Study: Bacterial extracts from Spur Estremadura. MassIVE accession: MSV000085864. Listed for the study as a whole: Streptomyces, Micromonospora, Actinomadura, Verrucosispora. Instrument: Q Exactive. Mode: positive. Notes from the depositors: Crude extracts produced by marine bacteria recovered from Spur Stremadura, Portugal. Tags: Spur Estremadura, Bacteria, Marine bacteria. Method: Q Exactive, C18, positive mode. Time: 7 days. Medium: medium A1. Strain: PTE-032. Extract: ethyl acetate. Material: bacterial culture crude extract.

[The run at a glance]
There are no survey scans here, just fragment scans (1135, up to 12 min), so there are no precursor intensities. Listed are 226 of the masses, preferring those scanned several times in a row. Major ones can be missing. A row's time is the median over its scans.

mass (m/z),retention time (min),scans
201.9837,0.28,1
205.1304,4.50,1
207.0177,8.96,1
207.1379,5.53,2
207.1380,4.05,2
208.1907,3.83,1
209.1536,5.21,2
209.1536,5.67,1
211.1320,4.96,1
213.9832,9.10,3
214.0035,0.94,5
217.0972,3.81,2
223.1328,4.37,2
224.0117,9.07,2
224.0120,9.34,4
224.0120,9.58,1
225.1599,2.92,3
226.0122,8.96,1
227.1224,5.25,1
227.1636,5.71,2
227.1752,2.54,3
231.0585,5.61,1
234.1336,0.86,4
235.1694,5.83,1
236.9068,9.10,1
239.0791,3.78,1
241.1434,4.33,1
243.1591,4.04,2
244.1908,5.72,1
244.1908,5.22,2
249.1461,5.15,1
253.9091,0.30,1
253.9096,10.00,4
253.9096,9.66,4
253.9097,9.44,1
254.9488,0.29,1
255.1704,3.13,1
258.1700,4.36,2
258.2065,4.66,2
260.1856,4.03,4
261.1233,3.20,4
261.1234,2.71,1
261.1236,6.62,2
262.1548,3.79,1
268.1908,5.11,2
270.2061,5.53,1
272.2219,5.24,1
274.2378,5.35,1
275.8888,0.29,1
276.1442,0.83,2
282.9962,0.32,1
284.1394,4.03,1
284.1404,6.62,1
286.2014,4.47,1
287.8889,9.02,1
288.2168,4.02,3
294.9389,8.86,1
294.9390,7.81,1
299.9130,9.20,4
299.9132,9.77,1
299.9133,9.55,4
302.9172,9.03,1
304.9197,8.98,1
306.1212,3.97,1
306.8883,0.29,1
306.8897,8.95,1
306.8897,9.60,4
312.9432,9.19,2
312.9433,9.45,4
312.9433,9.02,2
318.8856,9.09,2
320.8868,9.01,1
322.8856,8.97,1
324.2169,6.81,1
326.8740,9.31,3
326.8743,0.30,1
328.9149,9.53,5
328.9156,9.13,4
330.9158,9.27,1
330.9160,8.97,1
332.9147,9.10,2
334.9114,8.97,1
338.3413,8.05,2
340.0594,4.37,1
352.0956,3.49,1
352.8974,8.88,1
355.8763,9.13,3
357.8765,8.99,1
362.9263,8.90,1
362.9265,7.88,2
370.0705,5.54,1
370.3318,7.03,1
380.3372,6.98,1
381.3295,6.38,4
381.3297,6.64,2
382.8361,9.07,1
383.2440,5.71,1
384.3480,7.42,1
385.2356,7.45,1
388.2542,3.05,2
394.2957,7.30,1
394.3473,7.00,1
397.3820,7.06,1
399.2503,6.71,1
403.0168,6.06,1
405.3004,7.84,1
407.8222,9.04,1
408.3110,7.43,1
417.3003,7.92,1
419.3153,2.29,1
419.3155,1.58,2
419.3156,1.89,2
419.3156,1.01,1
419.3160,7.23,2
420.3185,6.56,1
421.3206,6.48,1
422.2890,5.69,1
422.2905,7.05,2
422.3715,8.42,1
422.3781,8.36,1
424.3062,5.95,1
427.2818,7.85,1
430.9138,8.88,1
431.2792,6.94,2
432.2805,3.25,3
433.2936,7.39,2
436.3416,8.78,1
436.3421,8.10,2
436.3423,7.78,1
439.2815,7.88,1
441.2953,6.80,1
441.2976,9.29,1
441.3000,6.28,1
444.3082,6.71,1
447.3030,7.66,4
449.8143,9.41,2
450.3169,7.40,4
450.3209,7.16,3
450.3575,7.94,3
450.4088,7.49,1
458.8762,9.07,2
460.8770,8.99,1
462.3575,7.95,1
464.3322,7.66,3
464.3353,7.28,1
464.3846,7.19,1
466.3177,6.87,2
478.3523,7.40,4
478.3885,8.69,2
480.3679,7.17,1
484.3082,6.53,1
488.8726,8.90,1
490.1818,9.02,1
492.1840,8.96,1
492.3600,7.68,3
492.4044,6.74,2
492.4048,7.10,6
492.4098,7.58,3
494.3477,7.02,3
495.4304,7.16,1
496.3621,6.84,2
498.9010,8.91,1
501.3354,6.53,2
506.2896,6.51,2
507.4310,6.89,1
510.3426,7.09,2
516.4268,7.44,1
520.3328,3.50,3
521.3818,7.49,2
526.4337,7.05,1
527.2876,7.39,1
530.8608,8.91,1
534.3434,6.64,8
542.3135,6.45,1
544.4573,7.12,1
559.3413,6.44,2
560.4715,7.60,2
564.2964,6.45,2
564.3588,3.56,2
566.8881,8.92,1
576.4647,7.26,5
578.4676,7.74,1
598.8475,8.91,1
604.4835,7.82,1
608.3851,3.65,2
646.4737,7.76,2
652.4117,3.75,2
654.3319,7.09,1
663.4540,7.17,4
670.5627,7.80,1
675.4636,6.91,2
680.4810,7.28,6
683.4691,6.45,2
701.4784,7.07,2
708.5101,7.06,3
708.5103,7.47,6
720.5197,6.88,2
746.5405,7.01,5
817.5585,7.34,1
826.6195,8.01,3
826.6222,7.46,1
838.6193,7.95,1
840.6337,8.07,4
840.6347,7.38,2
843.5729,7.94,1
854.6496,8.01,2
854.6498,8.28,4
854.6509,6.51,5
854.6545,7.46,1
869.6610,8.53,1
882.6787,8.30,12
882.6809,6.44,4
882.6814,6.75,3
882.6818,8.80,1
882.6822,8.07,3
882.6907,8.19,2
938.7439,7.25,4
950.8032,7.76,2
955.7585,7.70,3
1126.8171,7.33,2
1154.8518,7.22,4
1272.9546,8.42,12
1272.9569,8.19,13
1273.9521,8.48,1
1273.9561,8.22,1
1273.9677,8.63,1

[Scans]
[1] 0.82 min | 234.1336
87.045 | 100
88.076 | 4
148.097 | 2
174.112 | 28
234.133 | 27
Tentatively 2-[2-acetyloxyethyl(2-hydroxyethyl)amino]ethyl acetate, CC(=O)OCCN(CCO)CCOC(C)=O (C10H19NO5, [M+H]+). Confidence 0.64.
Assigned peaks: 234.133 C10H20NO5+ precursor; 174.112 C8H16NO3+ (loss of C2H4O2); 87.045 C4H7O2+ (loss of C6H13NO3)
Chance of each structure for C10H19NO5 [M+H]+: 2-[2-acetyloxyethyl(2-hydroxyethyl)amino]ethyl acetate, CC(=O)OCCN(CCO)CCOC(C)=O, p=64%; none of these, p=36%

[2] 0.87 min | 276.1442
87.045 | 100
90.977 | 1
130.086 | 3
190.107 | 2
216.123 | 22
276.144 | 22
Likely 2-[bis(2-acetyloxyethyl)amino]ethyl acetate, CC(=O)OCCN(CCOC(C)=O)CCOC(C)=O (C12H21NO6, [M+H]+). Confidence 0.76.
Assigned peaks: 276.144 C12H22NO6+ precursor; 216.123 C10H18NO4+ (piece *CCN(CCOC(C)=O)CCOC(C)=O); 87.045 C4H7O2+ (piece *CCOC(C)=O)
Chance of each structure for C12H21NO6 [M+H]+: 2-[bis(2-acetyloxyethyl)amino]ethyl acetate, CC(=O)OCCN(CCOC(C)=O)CCOC(C)=O, p=76%; none of these, p=24%

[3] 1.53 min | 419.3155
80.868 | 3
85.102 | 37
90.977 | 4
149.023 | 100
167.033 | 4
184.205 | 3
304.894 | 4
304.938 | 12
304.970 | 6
Likely Diisononyl phthalate, CC(C)CCCCCCOC(=O)c1ccccc1C(=O)OCCCCCCC(C)C or a close isomer (C26H42O4, [M+H]+). Confidence 0.84.
Assigned peaks: 149.023 C8H5O3+; 85.102 C6H13+
Chance of each structure for C26H42O4 [M+H]+: Diisononyl phthalate, CC(C)CCCCCCOC(=O)c1ccccc1C(=O)OCCCCCCC(C)C, p=31%; Bis(3,5,5-trimethylhexyl) phthalate, CC(CCOC(=O)c1ccccc1C(=O)OCCC(C)CC(C)(C)C)CC(C)(C)C, p=4%; none of these, p=65%

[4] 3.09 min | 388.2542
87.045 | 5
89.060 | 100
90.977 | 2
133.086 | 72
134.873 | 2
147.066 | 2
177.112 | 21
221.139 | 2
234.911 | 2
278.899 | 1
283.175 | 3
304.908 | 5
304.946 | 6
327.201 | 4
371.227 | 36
C16H34O9, seen as [M+NH4]+; assigned to Octaethylene glycol, OCCOCCOCCOCCOCCOCCOCCOCCO. Confidence 0.91.
Assigned peaks: 371.227 C16H35O9+ (loss of NH3); 177.112 C8H17O4+ (piece *CCOCCOCCOCCO); 133.086 C6H13O3+ (piece *CCOCCOCCO); 89.060 C4H9O2+ (piece *CCOCCO); 87.045 C4H7O2+
Chance of each structure for C16H34O9 [M+NH4]+: Octaethylene glycol, OCCOCCOCCOCCOCCOCCOCCOCCO, p=91%; none of these, p=9%

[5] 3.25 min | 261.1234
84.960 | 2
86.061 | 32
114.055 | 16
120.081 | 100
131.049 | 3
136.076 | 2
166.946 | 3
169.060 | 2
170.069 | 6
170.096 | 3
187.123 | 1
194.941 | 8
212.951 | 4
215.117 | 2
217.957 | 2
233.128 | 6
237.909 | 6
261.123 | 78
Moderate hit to cyclo(Phe-4-Hyp), O=C1NC(Cc2ccccc2)C(=O)N2CC(O)CC12; C14H16N2O3 as [M+H]+. The formula is firmer than the structure. Alternative with the same formula: cyclo(-L-Phe-D-6-Hyp) (O=C1C(Cc2ccccc2)NC(=O)C2(O)CCCN12).
Assigned peaks: 261.123 C14H17N2O3+ precursor; 233.128 C13H17N2O2+ (loss of CO); 215.117 C13H15N2O+ (loss of CH2O2); 187.123 C12H15N2+ (loss of C2H2O3); 131.049 C9H7O+ (loss of C5H10N2O2); 120.081 C8H10N+ (loss of C6H7NO3); 114.055 C5H8NO2+ (loss of C9H9NO)

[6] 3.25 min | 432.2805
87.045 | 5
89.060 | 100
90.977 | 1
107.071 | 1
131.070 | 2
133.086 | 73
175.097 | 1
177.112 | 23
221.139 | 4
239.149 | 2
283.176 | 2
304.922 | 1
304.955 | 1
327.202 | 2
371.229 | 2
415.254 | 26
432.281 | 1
Likely Nonaethylene glycol, OCCOCCOCCOCCOCCOCCOCCOCCOCCO (C18H38O10, [M+NH4]+). Confidence 0.88.
Assigned peaks: 432.281 C18H42NO10+ precursor; 415.254 C18H39O10+ (loss of NH3); 177.112 C8H17O4+ (piece *CCOCCOCCOCCO); 133.086 C6H13O3+ (piece *CCOCCOCCO); 89.060 C4H9O2+ (piece *CCOCCO); 87.045 C4H7O2+
Chance of each structure for C18H38O10 [M+NH4]+: Nonaethylene glycol, OCCOCCOCCOCCOCCOCCOCCOCCOCCO, p=88%; none of these, p=12%

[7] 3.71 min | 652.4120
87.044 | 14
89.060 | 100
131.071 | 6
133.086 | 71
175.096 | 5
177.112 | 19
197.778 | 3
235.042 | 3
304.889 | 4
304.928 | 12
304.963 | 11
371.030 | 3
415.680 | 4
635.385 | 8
Formula C28H58O15, ion [M+NH4]+. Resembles HO-PEG14-OH (O(CCOCCO)CCOCCOCCOCCOCCOCCOCCOCCOCCOCCOCCOCCO) but not peak for peak; possibly an isomer.
Assigned peaks: 635.385 C28H59O15+ (loss of NH3); 177.112 C8H17O4+; 175.096 C8H15O4+; 133.086 C6H13O3+; 131.071 C6H11O3+; 89.060 C4H9O2+; 87.044 C4H7O2+

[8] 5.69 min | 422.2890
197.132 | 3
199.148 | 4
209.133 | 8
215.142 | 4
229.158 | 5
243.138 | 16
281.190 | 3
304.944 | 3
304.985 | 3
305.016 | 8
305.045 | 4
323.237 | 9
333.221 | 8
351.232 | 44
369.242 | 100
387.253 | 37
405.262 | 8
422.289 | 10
Tentatively 3a-7,12-diketo-cholanic-acid, CC(CCC(=O)O)C1CCC2C3C(=O)CC4CC(O)CCC4(C)C3CC(=O)C12C or a related isomer (C24H36O5, [M+NH4]+). Confidence 0.68. Class: Steroids and steroid derivatives.
Assigned peaks: 422.289 C24H40NO5+ precursor; 387.253 C24H35O4+ (loss of H2O + NH3); 369.242 C24H33O3+ (loss of 2 H2O + NH3); 351.232 C24H31O2+; 333.221 C24H29O+; 323.237 C23H31O+; 215.142 C15H19O+; 209.133 C16H17+
Chance of each structure for C24H36O5 [M+NH4]+: 3a-7,12-diketo-cholanic-acid, CC(CCC(=O)O)C1CCC2C3C(=O)CC4CC(O)CCC4(C)C3CC(=O)C12C, p=45%; none of these, p=55%

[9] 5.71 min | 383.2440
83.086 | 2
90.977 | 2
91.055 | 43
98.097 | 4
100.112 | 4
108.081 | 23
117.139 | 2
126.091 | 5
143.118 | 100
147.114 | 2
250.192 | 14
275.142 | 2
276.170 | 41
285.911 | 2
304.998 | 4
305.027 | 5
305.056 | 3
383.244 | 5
Likely 1-benzyl-3-[6-(benzylcarbamoylamino)hexyl]urea, O=C(NCCCCCCNC(=O)NCc1ccccc1)NCc1ccccc1 (C22H30N4O2, [M+H]+). Confidence 0.74.
Assigned peaks: 383.244 C22H31N4O2+ precursor; 276.170 C15H22N3O2+ (piece *C(=O)NCCCCCCNC(=O)NCc1ccccc1); 250.192 C14H24N3O+ (piece *NCCCCCCNC(=O)NCc1ccccc1); 143.118 C7H15N2O+; 126.091 C7H12NO+; 108.081 C7H10N+ (piece *NCc1ccccc1); 100.112 C6H14N+; 98.097 C6H12N+; 91.055 C7H7+ benzyl/tropylium
Chance of each structure for C22H30N4O2 [M+H]+: 1-benzyl-3-[6-(benzylcarbamoylamino)hexyl]urea, O=C(NCCCCCCNC(=O)NCc1ccccc1)NCc1ccccc1, p=74%; none of these, p=26%

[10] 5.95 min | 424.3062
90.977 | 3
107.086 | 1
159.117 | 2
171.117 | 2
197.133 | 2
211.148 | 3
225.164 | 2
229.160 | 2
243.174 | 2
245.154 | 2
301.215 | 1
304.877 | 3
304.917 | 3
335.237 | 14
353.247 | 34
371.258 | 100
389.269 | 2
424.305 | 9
Tentatively 3-Dehydrocholic acid, CC(CCC(=O)O)C1CCC2C3C(O)CC4CC(=O)CCC4(C)C3CC(O)C12C (C24H38O5, [M+NH4]+). Confidence 0.53. Class: Steroids and steroid derivatives.
Assigned peaks: 424.305 C24H42NO5+ precursor; 371.258 C24H35O3+ (loss of 2 H2O + NH3); 353.247 C24H33O2+; 335.237 C24H31O+
Chance of each structure for C24H38O5 [M+NH4]+: 3-Dehydrocholic acid, CC(CCC(=O)O)C1CCC2C3C(O)CC4CC(=O)CCC4(C)C3CC(O)C12C, p=53%; none of these, p=47%

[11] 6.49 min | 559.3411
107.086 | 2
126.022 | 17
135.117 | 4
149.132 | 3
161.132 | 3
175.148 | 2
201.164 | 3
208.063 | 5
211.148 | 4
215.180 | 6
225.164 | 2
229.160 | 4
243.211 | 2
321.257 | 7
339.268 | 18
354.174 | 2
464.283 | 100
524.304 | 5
Tentatively CC(=O)OC1CCC2(C)C(C1)CC(O)C1C2CCC2(C)C(C(C)CCC(=O)NCCS(=O)(=O)O)CCC12 or a related isomer (C28H47NO7S, [M+NH4]+). Confidence 0.51.
Assigned peaks: 524.304 C28H46NO6S+ (loss of H2O + NH3); 464.283 C26H42NO4S+; 321.257 C16H37N2O2S+; 215.180 C16H23+; 208.063 C7H14NO4S+; 135.117 C10H15+; 126.022 C2H8NO3S+
Chance of each structure for C28H47NO7S [M+NH4]+: CC(=O)OC1CCC2(C)C(C1)CC(O)C1C2CCC2(C)C(C(C)CCC(=O)NCCS(=O)(=O)O)CCC12, p=25%; CC(=O)OC1CCC2(C)C(CCC3C2CC(O)C2(C)C(C(C)CCC(=O)NCCS(=O)(=O)O)CCC32)C1 (in silico), p=7%; none of these, p=68%

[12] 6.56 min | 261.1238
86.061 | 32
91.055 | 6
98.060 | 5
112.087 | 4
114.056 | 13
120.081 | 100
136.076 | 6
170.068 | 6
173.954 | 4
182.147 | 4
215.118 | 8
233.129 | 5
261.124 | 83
Likely cyclo(-L-Phe-D-6-Hyp), O=C1C(Cc2ccccc2)N=C(O)C2(O)CCCN12 or a close isomer (C14H16N2O3, [M+H]+). Confidence 0.71. Class: Carboxylic acids and derivatives.
Assigned peaks: 261.124 C14H17N2O3+ precursor; 233.129 C13H17N2O2+ (loss of CO); 215.118 C13H15N2O+ (loss of CH2O2); 136.076 C8H10NO+ (loss of C6H7NO2); 120.081 C8H10N+ (loss of C6H7NO3); 114.056 C5H8NO2+ (loss of C9H9NO); 98.060 C5H8NO+ (loss of C9H9NO2); 91.055 C7H7+ (loss of C7H10N2O3); 86.061 C4H8NO+ (loss of C10H9NO2)

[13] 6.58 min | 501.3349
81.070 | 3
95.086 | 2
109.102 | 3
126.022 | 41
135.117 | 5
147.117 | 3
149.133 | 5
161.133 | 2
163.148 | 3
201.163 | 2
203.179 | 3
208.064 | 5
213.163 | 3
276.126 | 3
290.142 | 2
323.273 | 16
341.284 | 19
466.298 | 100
Taurolithocholic acid, CC(CCC(=O)NCCS(=O)(=O)O)C1CCC2C3CCC4CC(O)CCC4(C)C3CCC12C or a close isomer (C26H45NO5S, [M+NH4]+). Confidence 0.94.
Assigned peaks: 466.298 C26H44NO4S+ (loss of H2O + NH3); 341.284 C24H37O+; 323.273 C24H35+; 208.064 C7H14NO4S+; 149.133 C11H17+; 135.117 C10H15+; 126.022 C2H8NO3S+
Chance of each structure for C26H45NO5S [M+NH4]+: Taurolithocholic acid, CC(CCC(=O)NCCS(=O)(=O)O)C1CCC2C3CCC4CC(O)CCC4(C)C3CCC12C, p=42%; CC(CCC(=O)NCCS(=O)(=O)O)C1CCC2C3CCC4CC(O)CCC4(C)C3CC(C)C12, p=3%; none of these, p=55%

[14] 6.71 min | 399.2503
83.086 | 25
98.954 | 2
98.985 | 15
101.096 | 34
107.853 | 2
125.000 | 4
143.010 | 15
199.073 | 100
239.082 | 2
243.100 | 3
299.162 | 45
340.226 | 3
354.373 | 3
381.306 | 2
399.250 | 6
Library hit: Tri(butoxyethyl)phosphate; C18H39O7P; [M+H]+; CCCCOCCOP(=O)(OCCOCCCC)OCCOCCCC. Regioisomers cannot be ruled out by MS2.
Assigned peaks: 399.250 C18H40O7P+ precursor; 299.162 C12H28O6P+ (piece *OP(=O)(OCCOCCCC)OCCOCCCC); 243.100 C8H20O6P+ (loss of C10H20O); 199.073 C6H16O5P+; 143.010 C2H8O5P+; 125.000 C2H6O4P+; 101.096 C6H13O+ (piece *CCOCCCC); 98.985 H4O4P+; 83.086 C6H11+

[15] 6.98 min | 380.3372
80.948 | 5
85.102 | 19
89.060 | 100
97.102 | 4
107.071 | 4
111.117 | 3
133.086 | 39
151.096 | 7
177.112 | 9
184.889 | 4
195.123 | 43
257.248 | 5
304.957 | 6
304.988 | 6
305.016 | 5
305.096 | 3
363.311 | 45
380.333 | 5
Likely 3,6,9,12-Tetraoxatetracosan-1-ol, CCCCCCCCCCCCOCCOCCOCCOCCO or a close isomer (C20H42O5, [M+NH4]+). Confidence 0.72.
Assigned peaks: 363.311 C20H43O5+ (loss of NH3); 195.123 C8H19O5+ (loss of C12H27N); 151.096 C6H15O4+; 107.071 C4H11O3+; 97.102 C7H13+; 85.102 C6H13+

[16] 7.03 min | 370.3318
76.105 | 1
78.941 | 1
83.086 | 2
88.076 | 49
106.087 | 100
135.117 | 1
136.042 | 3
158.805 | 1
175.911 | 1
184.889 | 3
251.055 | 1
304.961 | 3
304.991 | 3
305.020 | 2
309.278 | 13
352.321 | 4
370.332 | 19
Likely the lipid FA 18:1 amide of diethanolamine (C22H43NO3, [M+H]+). Confidence 0.77.
Assigned peaks: 370.332 C22H44NO3+ precursor; 309.278 C20H37O2+ (loss of C2H7NO); 106.087 C4H12NO2+; 88.076 C4H10NO+

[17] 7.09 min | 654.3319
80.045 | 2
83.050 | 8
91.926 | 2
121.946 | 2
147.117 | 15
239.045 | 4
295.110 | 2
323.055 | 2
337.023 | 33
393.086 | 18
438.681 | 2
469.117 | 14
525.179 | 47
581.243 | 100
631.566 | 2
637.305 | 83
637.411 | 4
Tentatively CC(C)(C)c1ccc(OP2(=O)OCC3(CO2)COP(=O)(Oc2ccc(C(C)(C)C)cc2C(C)(C)C)OC3)c(C(C)(C)C)c1 (C33H50O8P2, [M+NH4]+). Confidence 0.66. Class: Organic phosphoric acids and derivatives.
Assigned peaks: 637.305 C33H51O8P2+ (loss of NH3); 581.243 C29H43O8P2+ (loss of C4H11N); 525.179 C25H35O8P2+ (loss of C8H19N); 469.117 C21H27O8P2+ (loss of C12H27N); 393.086 C15H23O8P2+; 239.045 C4H17O7P2+; 147.117 C11H15+; 83.050 C5H7O+
Chance of each structure for C33H50O8P2 [M+NH4]+: CC(C)(C)c1ccc(OP2(=O)OCC3(CO2)COP(=O)(Oc2ccc(C(C)(C)C)cc2C(C)(C)C)OC3)c(C(C)(C)C)c1, p=66%; none of these, p=34%

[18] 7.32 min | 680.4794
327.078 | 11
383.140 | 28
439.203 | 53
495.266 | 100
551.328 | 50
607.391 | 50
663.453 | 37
Likely Tris(2,4-di-tert-butylphenyl)phosphate, CC(C)(C)c1ccc(OP(=O)(Oc2ccc(C(C)(C)C)cc2C(C)(C)C)Oc2ccc(C(C)(C)C)cc2C(C)(C)C)c(C(C)(C)C)c1 (C42H63O4P, [M+NH4]+). Confidence 0.76. Class: Organic phosphoric acids and derivatives.
Assigned peaks: 663.453 C42H64O4P+ (loss of NH3); 607.391 C38H56O4P+ (loss of C4H11N); 551.328 C34H48O4P+ (loss of C8H19N); 495.266 C30H40O4P+ (loss of C12H27N); 439.203 C26H32O4P+; 383.140 C22H24O4P+; 327.078 C18H16O4P+
Chance of each structure for C42H63O4P [M+NH4]+: Tris(2,4-di-tert-butylphenyl)phosphate, CC(C)(C)c1ccc(OP(=O)(Oc2ccc(C(C)(C)C)cc2C(C)(C)C)Oc2ccc(C(C)(C)C)cc2C(C)(C)C)c(C(C)(C)C)c1, p=76%; none of these, p=24%

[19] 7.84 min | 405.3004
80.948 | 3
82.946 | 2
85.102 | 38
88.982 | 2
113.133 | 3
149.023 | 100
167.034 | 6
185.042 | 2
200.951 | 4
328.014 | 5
Tentatively 2-O-(6-methylheptyl) 1-O-nonyl benzene-1,2-dicarboxylate, CCCCCCCCCOC(=O)c1ccccc1C(=O)OCCCCCC(C)C or a related isomer (C25H40O4, [M+H]+). Confidence 0.52.
Assigned peaks: 167.034 C8H7O4+; 149.023 C8H5O3+; 85.102 C6H13+

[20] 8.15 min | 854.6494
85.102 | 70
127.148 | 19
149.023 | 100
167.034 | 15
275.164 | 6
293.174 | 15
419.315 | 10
Tentatively Diisononyl phthalate, CC(C)CCCCCCOC(=O)c1ccccc1C(=O)OCCCCCCC(C)C or a related isomer (C26H42O4, [2M+NH4]+). This ion alone may not settle the call. Confidence 0.68.
Assigned peaks: 419.315 C26H43O4+; 293.174 C17H25O4+; 275.164 C17H23O3+; 167.034 C8H7O4+; 149.023 C8H5O3+; 127.148 C9H19+; 85.102 C6H13+

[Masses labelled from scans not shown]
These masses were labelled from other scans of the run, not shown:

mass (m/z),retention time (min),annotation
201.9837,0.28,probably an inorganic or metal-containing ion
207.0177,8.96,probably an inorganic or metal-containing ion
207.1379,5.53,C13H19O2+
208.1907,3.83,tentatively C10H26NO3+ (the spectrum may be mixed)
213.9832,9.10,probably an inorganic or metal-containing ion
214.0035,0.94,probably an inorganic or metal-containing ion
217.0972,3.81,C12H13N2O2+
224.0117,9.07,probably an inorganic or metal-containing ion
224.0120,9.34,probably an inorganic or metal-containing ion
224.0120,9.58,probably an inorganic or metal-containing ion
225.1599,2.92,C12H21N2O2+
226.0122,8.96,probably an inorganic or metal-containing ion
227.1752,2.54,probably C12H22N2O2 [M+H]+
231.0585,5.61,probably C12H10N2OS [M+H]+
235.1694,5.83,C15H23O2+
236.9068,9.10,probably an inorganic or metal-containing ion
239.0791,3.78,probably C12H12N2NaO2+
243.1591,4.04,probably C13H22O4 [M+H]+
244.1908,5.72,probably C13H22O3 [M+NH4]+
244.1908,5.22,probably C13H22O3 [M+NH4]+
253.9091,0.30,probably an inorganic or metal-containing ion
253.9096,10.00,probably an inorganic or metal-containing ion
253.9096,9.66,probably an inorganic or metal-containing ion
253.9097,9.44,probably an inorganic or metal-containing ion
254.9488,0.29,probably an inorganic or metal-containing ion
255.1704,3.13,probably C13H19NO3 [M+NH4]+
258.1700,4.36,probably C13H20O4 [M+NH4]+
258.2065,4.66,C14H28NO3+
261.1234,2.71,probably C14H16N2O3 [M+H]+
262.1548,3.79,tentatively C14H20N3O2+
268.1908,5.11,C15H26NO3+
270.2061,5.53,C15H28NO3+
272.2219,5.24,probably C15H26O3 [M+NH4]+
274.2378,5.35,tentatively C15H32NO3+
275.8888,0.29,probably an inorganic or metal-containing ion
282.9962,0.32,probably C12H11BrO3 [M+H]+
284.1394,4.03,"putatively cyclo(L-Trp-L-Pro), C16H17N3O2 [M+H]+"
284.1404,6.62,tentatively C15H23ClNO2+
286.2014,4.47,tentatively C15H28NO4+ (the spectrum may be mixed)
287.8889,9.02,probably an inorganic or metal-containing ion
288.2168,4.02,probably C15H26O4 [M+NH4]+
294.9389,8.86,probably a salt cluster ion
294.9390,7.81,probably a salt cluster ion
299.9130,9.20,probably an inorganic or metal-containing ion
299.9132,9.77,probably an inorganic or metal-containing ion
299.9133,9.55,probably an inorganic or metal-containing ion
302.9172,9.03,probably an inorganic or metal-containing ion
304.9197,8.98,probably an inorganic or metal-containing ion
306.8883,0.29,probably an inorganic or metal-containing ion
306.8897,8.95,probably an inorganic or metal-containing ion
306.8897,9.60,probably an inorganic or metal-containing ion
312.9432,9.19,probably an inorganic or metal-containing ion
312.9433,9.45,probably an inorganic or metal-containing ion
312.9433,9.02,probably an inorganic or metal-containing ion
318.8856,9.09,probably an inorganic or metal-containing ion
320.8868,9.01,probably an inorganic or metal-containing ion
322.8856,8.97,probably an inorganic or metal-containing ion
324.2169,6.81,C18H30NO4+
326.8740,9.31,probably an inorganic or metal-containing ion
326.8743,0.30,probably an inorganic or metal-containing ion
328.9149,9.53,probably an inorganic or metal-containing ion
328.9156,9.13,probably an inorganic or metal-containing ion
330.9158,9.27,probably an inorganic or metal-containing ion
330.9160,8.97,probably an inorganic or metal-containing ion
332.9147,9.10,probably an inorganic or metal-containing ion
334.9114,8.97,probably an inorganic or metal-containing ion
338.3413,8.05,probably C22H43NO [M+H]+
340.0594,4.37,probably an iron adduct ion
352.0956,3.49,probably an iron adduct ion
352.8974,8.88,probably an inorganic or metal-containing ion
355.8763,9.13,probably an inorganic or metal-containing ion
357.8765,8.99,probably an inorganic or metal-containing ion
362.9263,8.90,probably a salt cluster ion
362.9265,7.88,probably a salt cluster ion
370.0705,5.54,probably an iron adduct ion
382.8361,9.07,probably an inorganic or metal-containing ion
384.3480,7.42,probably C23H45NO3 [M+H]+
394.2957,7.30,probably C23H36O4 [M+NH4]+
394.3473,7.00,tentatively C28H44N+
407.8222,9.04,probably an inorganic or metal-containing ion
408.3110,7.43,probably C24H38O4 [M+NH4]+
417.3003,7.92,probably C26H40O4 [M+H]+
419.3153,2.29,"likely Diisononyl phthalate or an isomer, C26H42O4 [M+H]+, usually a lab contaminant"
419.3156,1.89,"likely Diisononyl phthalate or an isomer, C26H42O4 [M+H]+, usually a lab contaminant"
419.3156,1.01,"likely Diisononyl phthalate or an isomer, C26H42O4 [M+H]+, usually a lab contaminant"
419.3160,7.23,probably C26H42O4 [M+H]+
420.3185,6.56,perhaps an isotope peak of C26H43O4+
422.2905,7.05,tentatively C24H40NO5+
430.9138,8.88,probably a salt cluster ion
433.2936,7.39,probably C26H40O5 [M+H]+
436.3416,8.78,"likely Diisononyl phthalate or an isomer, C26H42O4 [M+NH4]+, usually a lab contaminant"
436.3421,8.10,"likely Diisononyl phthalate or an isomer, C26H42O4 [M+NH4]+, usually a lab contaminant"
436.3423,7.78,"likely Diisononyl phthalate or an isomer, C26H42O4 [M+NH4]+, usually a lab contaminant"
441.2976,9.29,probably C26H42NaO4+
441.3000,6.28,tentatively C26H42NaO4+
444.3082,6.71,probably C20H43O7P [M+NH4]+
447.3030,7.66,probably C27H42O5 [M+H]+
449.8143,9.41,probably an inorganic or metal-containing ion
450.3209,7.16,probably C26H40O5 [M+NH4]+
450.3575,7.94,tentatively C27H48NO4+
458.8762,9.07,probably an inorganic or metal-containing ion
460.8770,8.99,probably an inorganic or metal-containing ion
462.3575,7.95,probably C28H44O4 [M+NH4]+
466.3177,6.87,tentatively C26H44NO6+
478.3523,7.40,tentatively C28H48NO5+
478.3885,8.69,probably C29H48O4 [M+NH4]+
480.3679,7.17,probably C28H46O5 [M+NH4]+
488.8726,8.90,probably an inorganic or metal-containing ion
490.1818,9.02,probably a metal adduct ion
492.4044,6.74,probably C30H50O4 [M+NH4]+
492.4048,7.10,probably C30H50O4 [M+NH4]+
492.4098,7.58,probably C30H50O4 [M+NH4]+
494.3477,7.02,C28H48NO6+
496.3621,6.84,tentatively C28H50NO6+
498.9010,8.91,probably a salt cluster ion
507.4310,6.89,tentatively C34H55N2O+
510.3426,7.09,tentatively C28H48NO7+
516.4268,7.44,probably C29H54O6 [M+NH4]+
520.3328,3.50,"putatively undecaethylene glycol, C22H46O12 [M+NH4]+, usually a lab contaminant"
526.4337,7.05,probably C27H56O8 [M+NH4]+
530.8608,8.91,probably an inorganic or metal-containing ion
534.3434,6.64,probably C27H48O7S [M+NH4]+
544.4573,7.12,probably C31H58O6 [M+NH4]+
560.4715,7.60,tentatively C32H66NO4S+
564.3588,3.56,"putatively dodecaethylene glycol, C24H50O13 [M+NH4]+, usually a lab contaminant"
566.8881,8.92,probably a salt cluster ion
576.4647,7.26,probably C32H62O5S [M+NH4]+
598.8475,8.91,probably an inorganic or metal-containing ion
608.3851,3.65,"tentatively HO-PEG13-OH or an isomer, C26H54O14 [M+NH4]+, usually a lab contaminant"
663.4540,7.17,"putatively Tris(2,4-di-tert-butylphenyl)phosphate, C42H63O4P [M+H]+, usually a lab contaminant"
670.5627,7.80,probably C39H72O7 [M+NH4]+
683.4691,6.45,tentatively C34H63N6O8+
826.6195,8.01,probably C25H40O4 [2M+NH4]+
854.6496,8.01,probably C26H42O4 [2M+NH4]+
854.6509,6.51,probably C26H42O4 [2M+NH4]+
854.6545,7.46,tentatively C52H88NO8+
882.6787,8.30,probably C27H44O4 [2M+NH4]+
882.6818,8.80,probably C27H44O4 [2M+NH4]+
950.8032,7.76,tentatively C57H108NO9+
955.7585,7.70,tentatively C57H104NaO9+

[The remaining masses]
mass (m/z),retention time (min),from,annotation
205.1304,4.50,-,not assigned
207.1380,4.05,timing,probably [M+H-2H2O]+ of the molecule that gives 243.1591 (C13H22O4)
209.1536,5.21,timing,probably [M+H-H2O]+ of the molecule that gives 244.1908 (C13H22O3)
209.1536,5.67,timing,probably [M+H-H2O]+ of the molecule that gives 244.1908 (C13H22O3)
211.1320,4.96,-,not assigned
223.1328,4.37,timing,probably [M+H-H2O]+ of the molecule that gives 258.1700 (C13H20O4)
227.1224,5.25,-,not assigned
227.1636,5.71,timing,probably [M+H]+ of the molecule that gives 244.1908 (C13H22O3)
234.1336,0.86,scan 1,"tentatively 2-[2-acetyloxyethyl(2-hydroxyethyl)amino]ethyl acetate, C10H19NO5 [M+H]+"
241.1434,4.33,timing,probably [M+H]+ of the molecule that gives 258.1700 (C13H20O4)
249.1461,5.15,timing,probably [M+Na]+ of the molecule that gives 244.1908 (C13H22O3)
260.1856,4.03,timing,probably [M+NH4]+ of the molecule that gives 243.1591 (C13H22O4)
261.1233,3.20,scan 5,"tentatively cyclo(Phe-4-Hyp) or an isomer, C14H16N2O3 [M+H]+"
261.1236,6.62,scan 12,"likely cyclo(-L-Phe-D-6-Hyp) or an isomer, C14H16N2O3 [M+H]+"
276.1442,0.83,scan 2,"likely 2-[bis(2-acetyloxyethyl)amino]ethyl acetate, C12H21NO6 [M+H]+, usually a lab contaminant"
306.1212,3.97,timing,probably [M+Na]+ of the molecule that gives 284.1394 (putatively cyclo(L-Trp-L-Pro))
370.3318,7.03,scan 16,"likely FA 18:1 amide of diethanolamine, C22H43NO3 [M+H]+, usually a lab contaminant"
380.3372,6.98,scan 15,"likely 3,6,9,12-Tetraoxatetracosan-1-ol or an isomer, C20H42O5 [M+NH4]+, usually a lab contaminant"
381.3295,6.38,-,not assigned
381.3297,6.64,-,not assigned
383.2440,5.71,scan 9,"likely 1-benzyl-3-[6-(benzylcarbamoylamino)hexyl]urea, C22H30N4O2 [M+H]+, usually a lab contaminant"
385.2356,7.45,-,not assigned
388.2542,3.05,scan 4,"Octaethylene glycol, C16H34O9 [M+NH4]+, usually a lab contaminant"
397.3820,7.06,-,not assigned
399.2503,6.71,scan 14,"putatively Tri(butoxyethyl)phosphate, C18H39O7P [M+H]+, usually a lab contaminant"
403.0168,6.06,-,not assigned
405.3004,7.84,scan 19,"tentatively 2-O-(6-methylheptyl) 1-O-nonyl benzene-1,2-dicarboxylate or an isomer, C25H40O4 [M+H]+, usually a lab contaminant"
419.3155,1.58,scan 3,"likely Diisononyl phthalate or an isomer, C26H42O4 [M+H]+, usually a lab contaminant"
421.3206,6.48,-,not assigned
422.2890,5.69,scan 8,"tentatively 3a-7,12-diketo-cholanic-acid or an isomer, C24H36O5 [M+NH4]+"
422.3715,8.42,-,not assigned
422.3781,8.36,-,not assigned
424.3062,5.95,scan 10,"tentatively 3-Dehydrocholic acid, C24H38O5 [M+NH4]+"
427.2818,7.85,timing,"probably [M+Na]+ of the molecule that gives 405.3004 (C25H40O4), usually a lab contaminant"
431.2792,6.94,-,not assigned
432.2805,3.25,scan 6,"likely Nonaethylene glycol, C18H38O10 [M+NH4]+, usually a lab contaminant"
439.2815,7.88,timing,probably [M+Na]+ of the molecule that gives 417.3003 (C26H40O4)
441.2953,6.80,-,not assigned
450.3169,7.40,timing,probably [M+NH4]+ of the molecule that gives 433.2936 (C26H40O5)
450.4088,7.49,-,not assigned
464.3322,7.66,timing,probably [M+NH4]+ of the molecule that gives 447.3030 (C27H42O5)
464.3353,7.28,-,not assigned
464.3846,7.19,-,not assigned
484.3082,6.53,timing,probably [M+H]+ of the molecule that gives 501.3354 (Taurolithocholic acid or an isomer)
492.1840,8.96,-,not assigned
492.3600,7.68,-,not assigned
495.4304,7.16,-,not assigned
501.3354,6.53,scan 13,"Taurolithocholic acid or an isomer, C26H45NO5S [M+NH4]+"
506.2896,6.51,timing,probably [M+Na]+ of the molecule that gives 501.3354 (Taurolithocholic acid or an isomer)
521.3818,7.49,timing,probably [M+Na]+ of the molecule that gives 516.4268 (C29H54O6)
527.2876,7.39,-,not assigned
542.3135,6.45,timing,probably [M+H]+ of the molecule that gives 559.3413 (C28H47NO7S)
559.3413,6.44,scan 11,"tentatively CC(=O)OC1CCC2(C)C(C1)CC(O)C1C2CCC2(C)C(C(C)CCC(=O)NCCS(=O)(=O)O)CCC12 or an isomer, C28H47NO7S [M+NH4]+"
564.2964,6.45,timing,probably [M+Na]+ of the molecule that gives 559.3413 (C28H47NO7S)
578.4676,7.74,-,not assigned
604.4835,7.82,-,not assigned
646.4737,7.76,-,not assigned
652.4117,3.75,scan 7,"tentatively HO-PEG14-OH or an isomer, C28H58O15 [M+NH4]+, usually a lab contaminant"
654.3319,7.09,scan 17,"tentatively CC(C)(C)c1ccc(OP2(=O)OCC3(CO2)COP(=O)(Oc2ccc(C(C)(C)C)cc2C(C)(C)C)OC3)c(C(C)(C)C)c1, C33H50O8P2 [M+NH4]+, usually a lab contaminant"
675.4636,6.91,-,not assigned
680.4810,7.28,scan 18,"likely Tris(2,4-di-tert-butylphenyl)phosphate, C42H63O4P [M+NH4]+, usually a lab contaminant"
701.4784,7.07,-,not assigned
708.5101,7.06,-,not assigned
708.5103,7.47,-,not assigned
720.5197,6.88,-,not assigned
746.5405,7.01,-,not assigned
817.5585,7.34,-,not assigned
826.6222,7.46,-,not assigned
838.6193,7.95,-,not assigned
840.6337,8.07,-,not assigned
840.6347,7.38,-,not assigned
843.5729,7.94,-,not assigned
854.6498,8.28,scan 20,"tentatively Diisononyl phthalate or an isomer, C26H42O4 [2M+NH4]+, usually a lab contaminant"
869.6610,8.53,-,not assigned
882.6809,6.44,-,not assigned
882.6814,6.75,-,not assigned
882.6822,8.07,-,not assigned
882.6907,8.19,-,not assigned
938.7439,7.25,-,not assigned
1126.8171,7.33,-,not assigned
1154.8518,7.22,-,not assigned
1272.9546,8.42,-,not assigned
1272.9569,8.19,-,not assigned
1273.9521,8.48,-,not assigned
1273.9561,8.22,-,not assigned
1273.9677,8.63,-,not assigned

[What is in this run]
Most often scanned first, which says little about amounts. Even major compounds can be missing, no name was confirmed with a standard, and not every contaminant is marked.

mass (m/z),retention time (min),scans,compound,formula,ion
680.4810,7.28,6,"likely Tris(2,4-di-tert-butylphenyl)phosphate, usually a lab contaminant",C42H63O4P,[M+NH4]+
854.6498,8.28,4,"tentatively Diisononyl phthalate or an isomer, usually a lab contaminant",C26H42O4,[2M+NH4]+
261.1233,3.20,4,tentatively cyclo(Phe-4-Hyp) or an isomer,C14H16N2O3,[M+H]+
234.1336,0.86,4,tentatively 2-[2-acetyloxyethyl(2-hydroxyethyl)amino]ethyl acetate,C10H19NO5,[M+H]+
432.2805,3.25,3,"likely Nonaethylene glycol, usually a lab contaminant",C18H38O10,[M+NH4]+
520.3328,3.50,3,"putatively undecaethylene glycol, usually a lab contaminant",C22H46O12,[M+NH4]+
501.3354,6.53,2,Taurolithocholic acid or an isomer,C26H45NO5S,[M+NH4]+
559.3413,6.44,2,tentatively CC(=O)OC1CCC2(C)C(C1)CC(O)C1C2CCC2(C)C(C(C)CCC(=O)NCCS(=O)(=O)O)CCC12 or an isomer,C28H47NO7S,[M+NH4]+
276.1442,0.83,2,"likely 2-[bis(2-acetyloxyethyl)amino]ethyl acetate, usually a lab contaminant",C12H21NO6,[M+H]+
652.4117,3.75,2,"tentatively HO-PEG14-OH or an isomer, usually a lab contaminant",C28H58O15,[M+NH4]+
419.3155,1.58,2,"likely Diisononyl phthalate or an isomer, usually a lab contaminant",C26H42O4,[M+H]+
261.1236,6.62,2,likely cyclo(-L-Phe-D-6-Hyp) or an isomer,C14H16N2O3,[M+H]+
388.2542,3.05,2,"Octaethylene glycol, usually a lab contaminant",C16H34O9,[M+NH4]+
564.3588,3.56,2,"putatively dodecaethylene glycol, usually a lab contaminant",C24H50O13,[M+NH4]+
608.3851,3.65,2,"tentatively HO-PEG13-OH or an isomer, usually a lab contaminant",C26H54O14,[M+NH4]+
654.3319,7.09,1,"tentatively CC(C)(C)c1ccc(OP2(=O)OCC3(CO2)COP(=O)(Oc2ccc(C(C)(C)C)cc2C(C)(C)C)OC3)c(C(C)(C)C)c1, usually a lab contaminant",C33H50O8P2,[M+NH4]+
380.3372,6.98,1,"likely 3,6,9,12-Tetraoxatetracosan-1-ol or an isomer, usually a lab contaminant",C20H42O5,[M+NH4]+
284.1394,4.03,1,putatively cyclo(L-Trp-L-Pro),C16H17N3O2,[M+H]+
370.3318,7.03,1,"likely FA 18:1 amide of diethanolamine, usually a lab contaminant",C22H43NO3,[M+H]+
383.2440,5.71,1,"likely 1-benzyl-3-[6-(benzylcarbamoylamino)hexyl]urea, usually a lab contaminant",C22H30N4O2,[M+H]+
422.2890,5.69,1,"tentatively 3a-7,12-diketo-cholanic-acid or an isomer",C24H36O5,[M+NH4]+
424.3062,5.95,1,tentatively 3-Dehydrocholic acid,C24H38O5,[M+NH4]+
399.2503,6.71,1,"putatively Tri(butoxyethyl)phosphate, usually a lab contaminant",C18H39O7P,[M+H]+
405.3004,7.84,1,"tentatively 2-O-(6-methylheptyl) 1-O-nonyl benzene-1,2-dicarboxylate or an isomer, usually a lab contaminant",C25H40O4,[M+H]+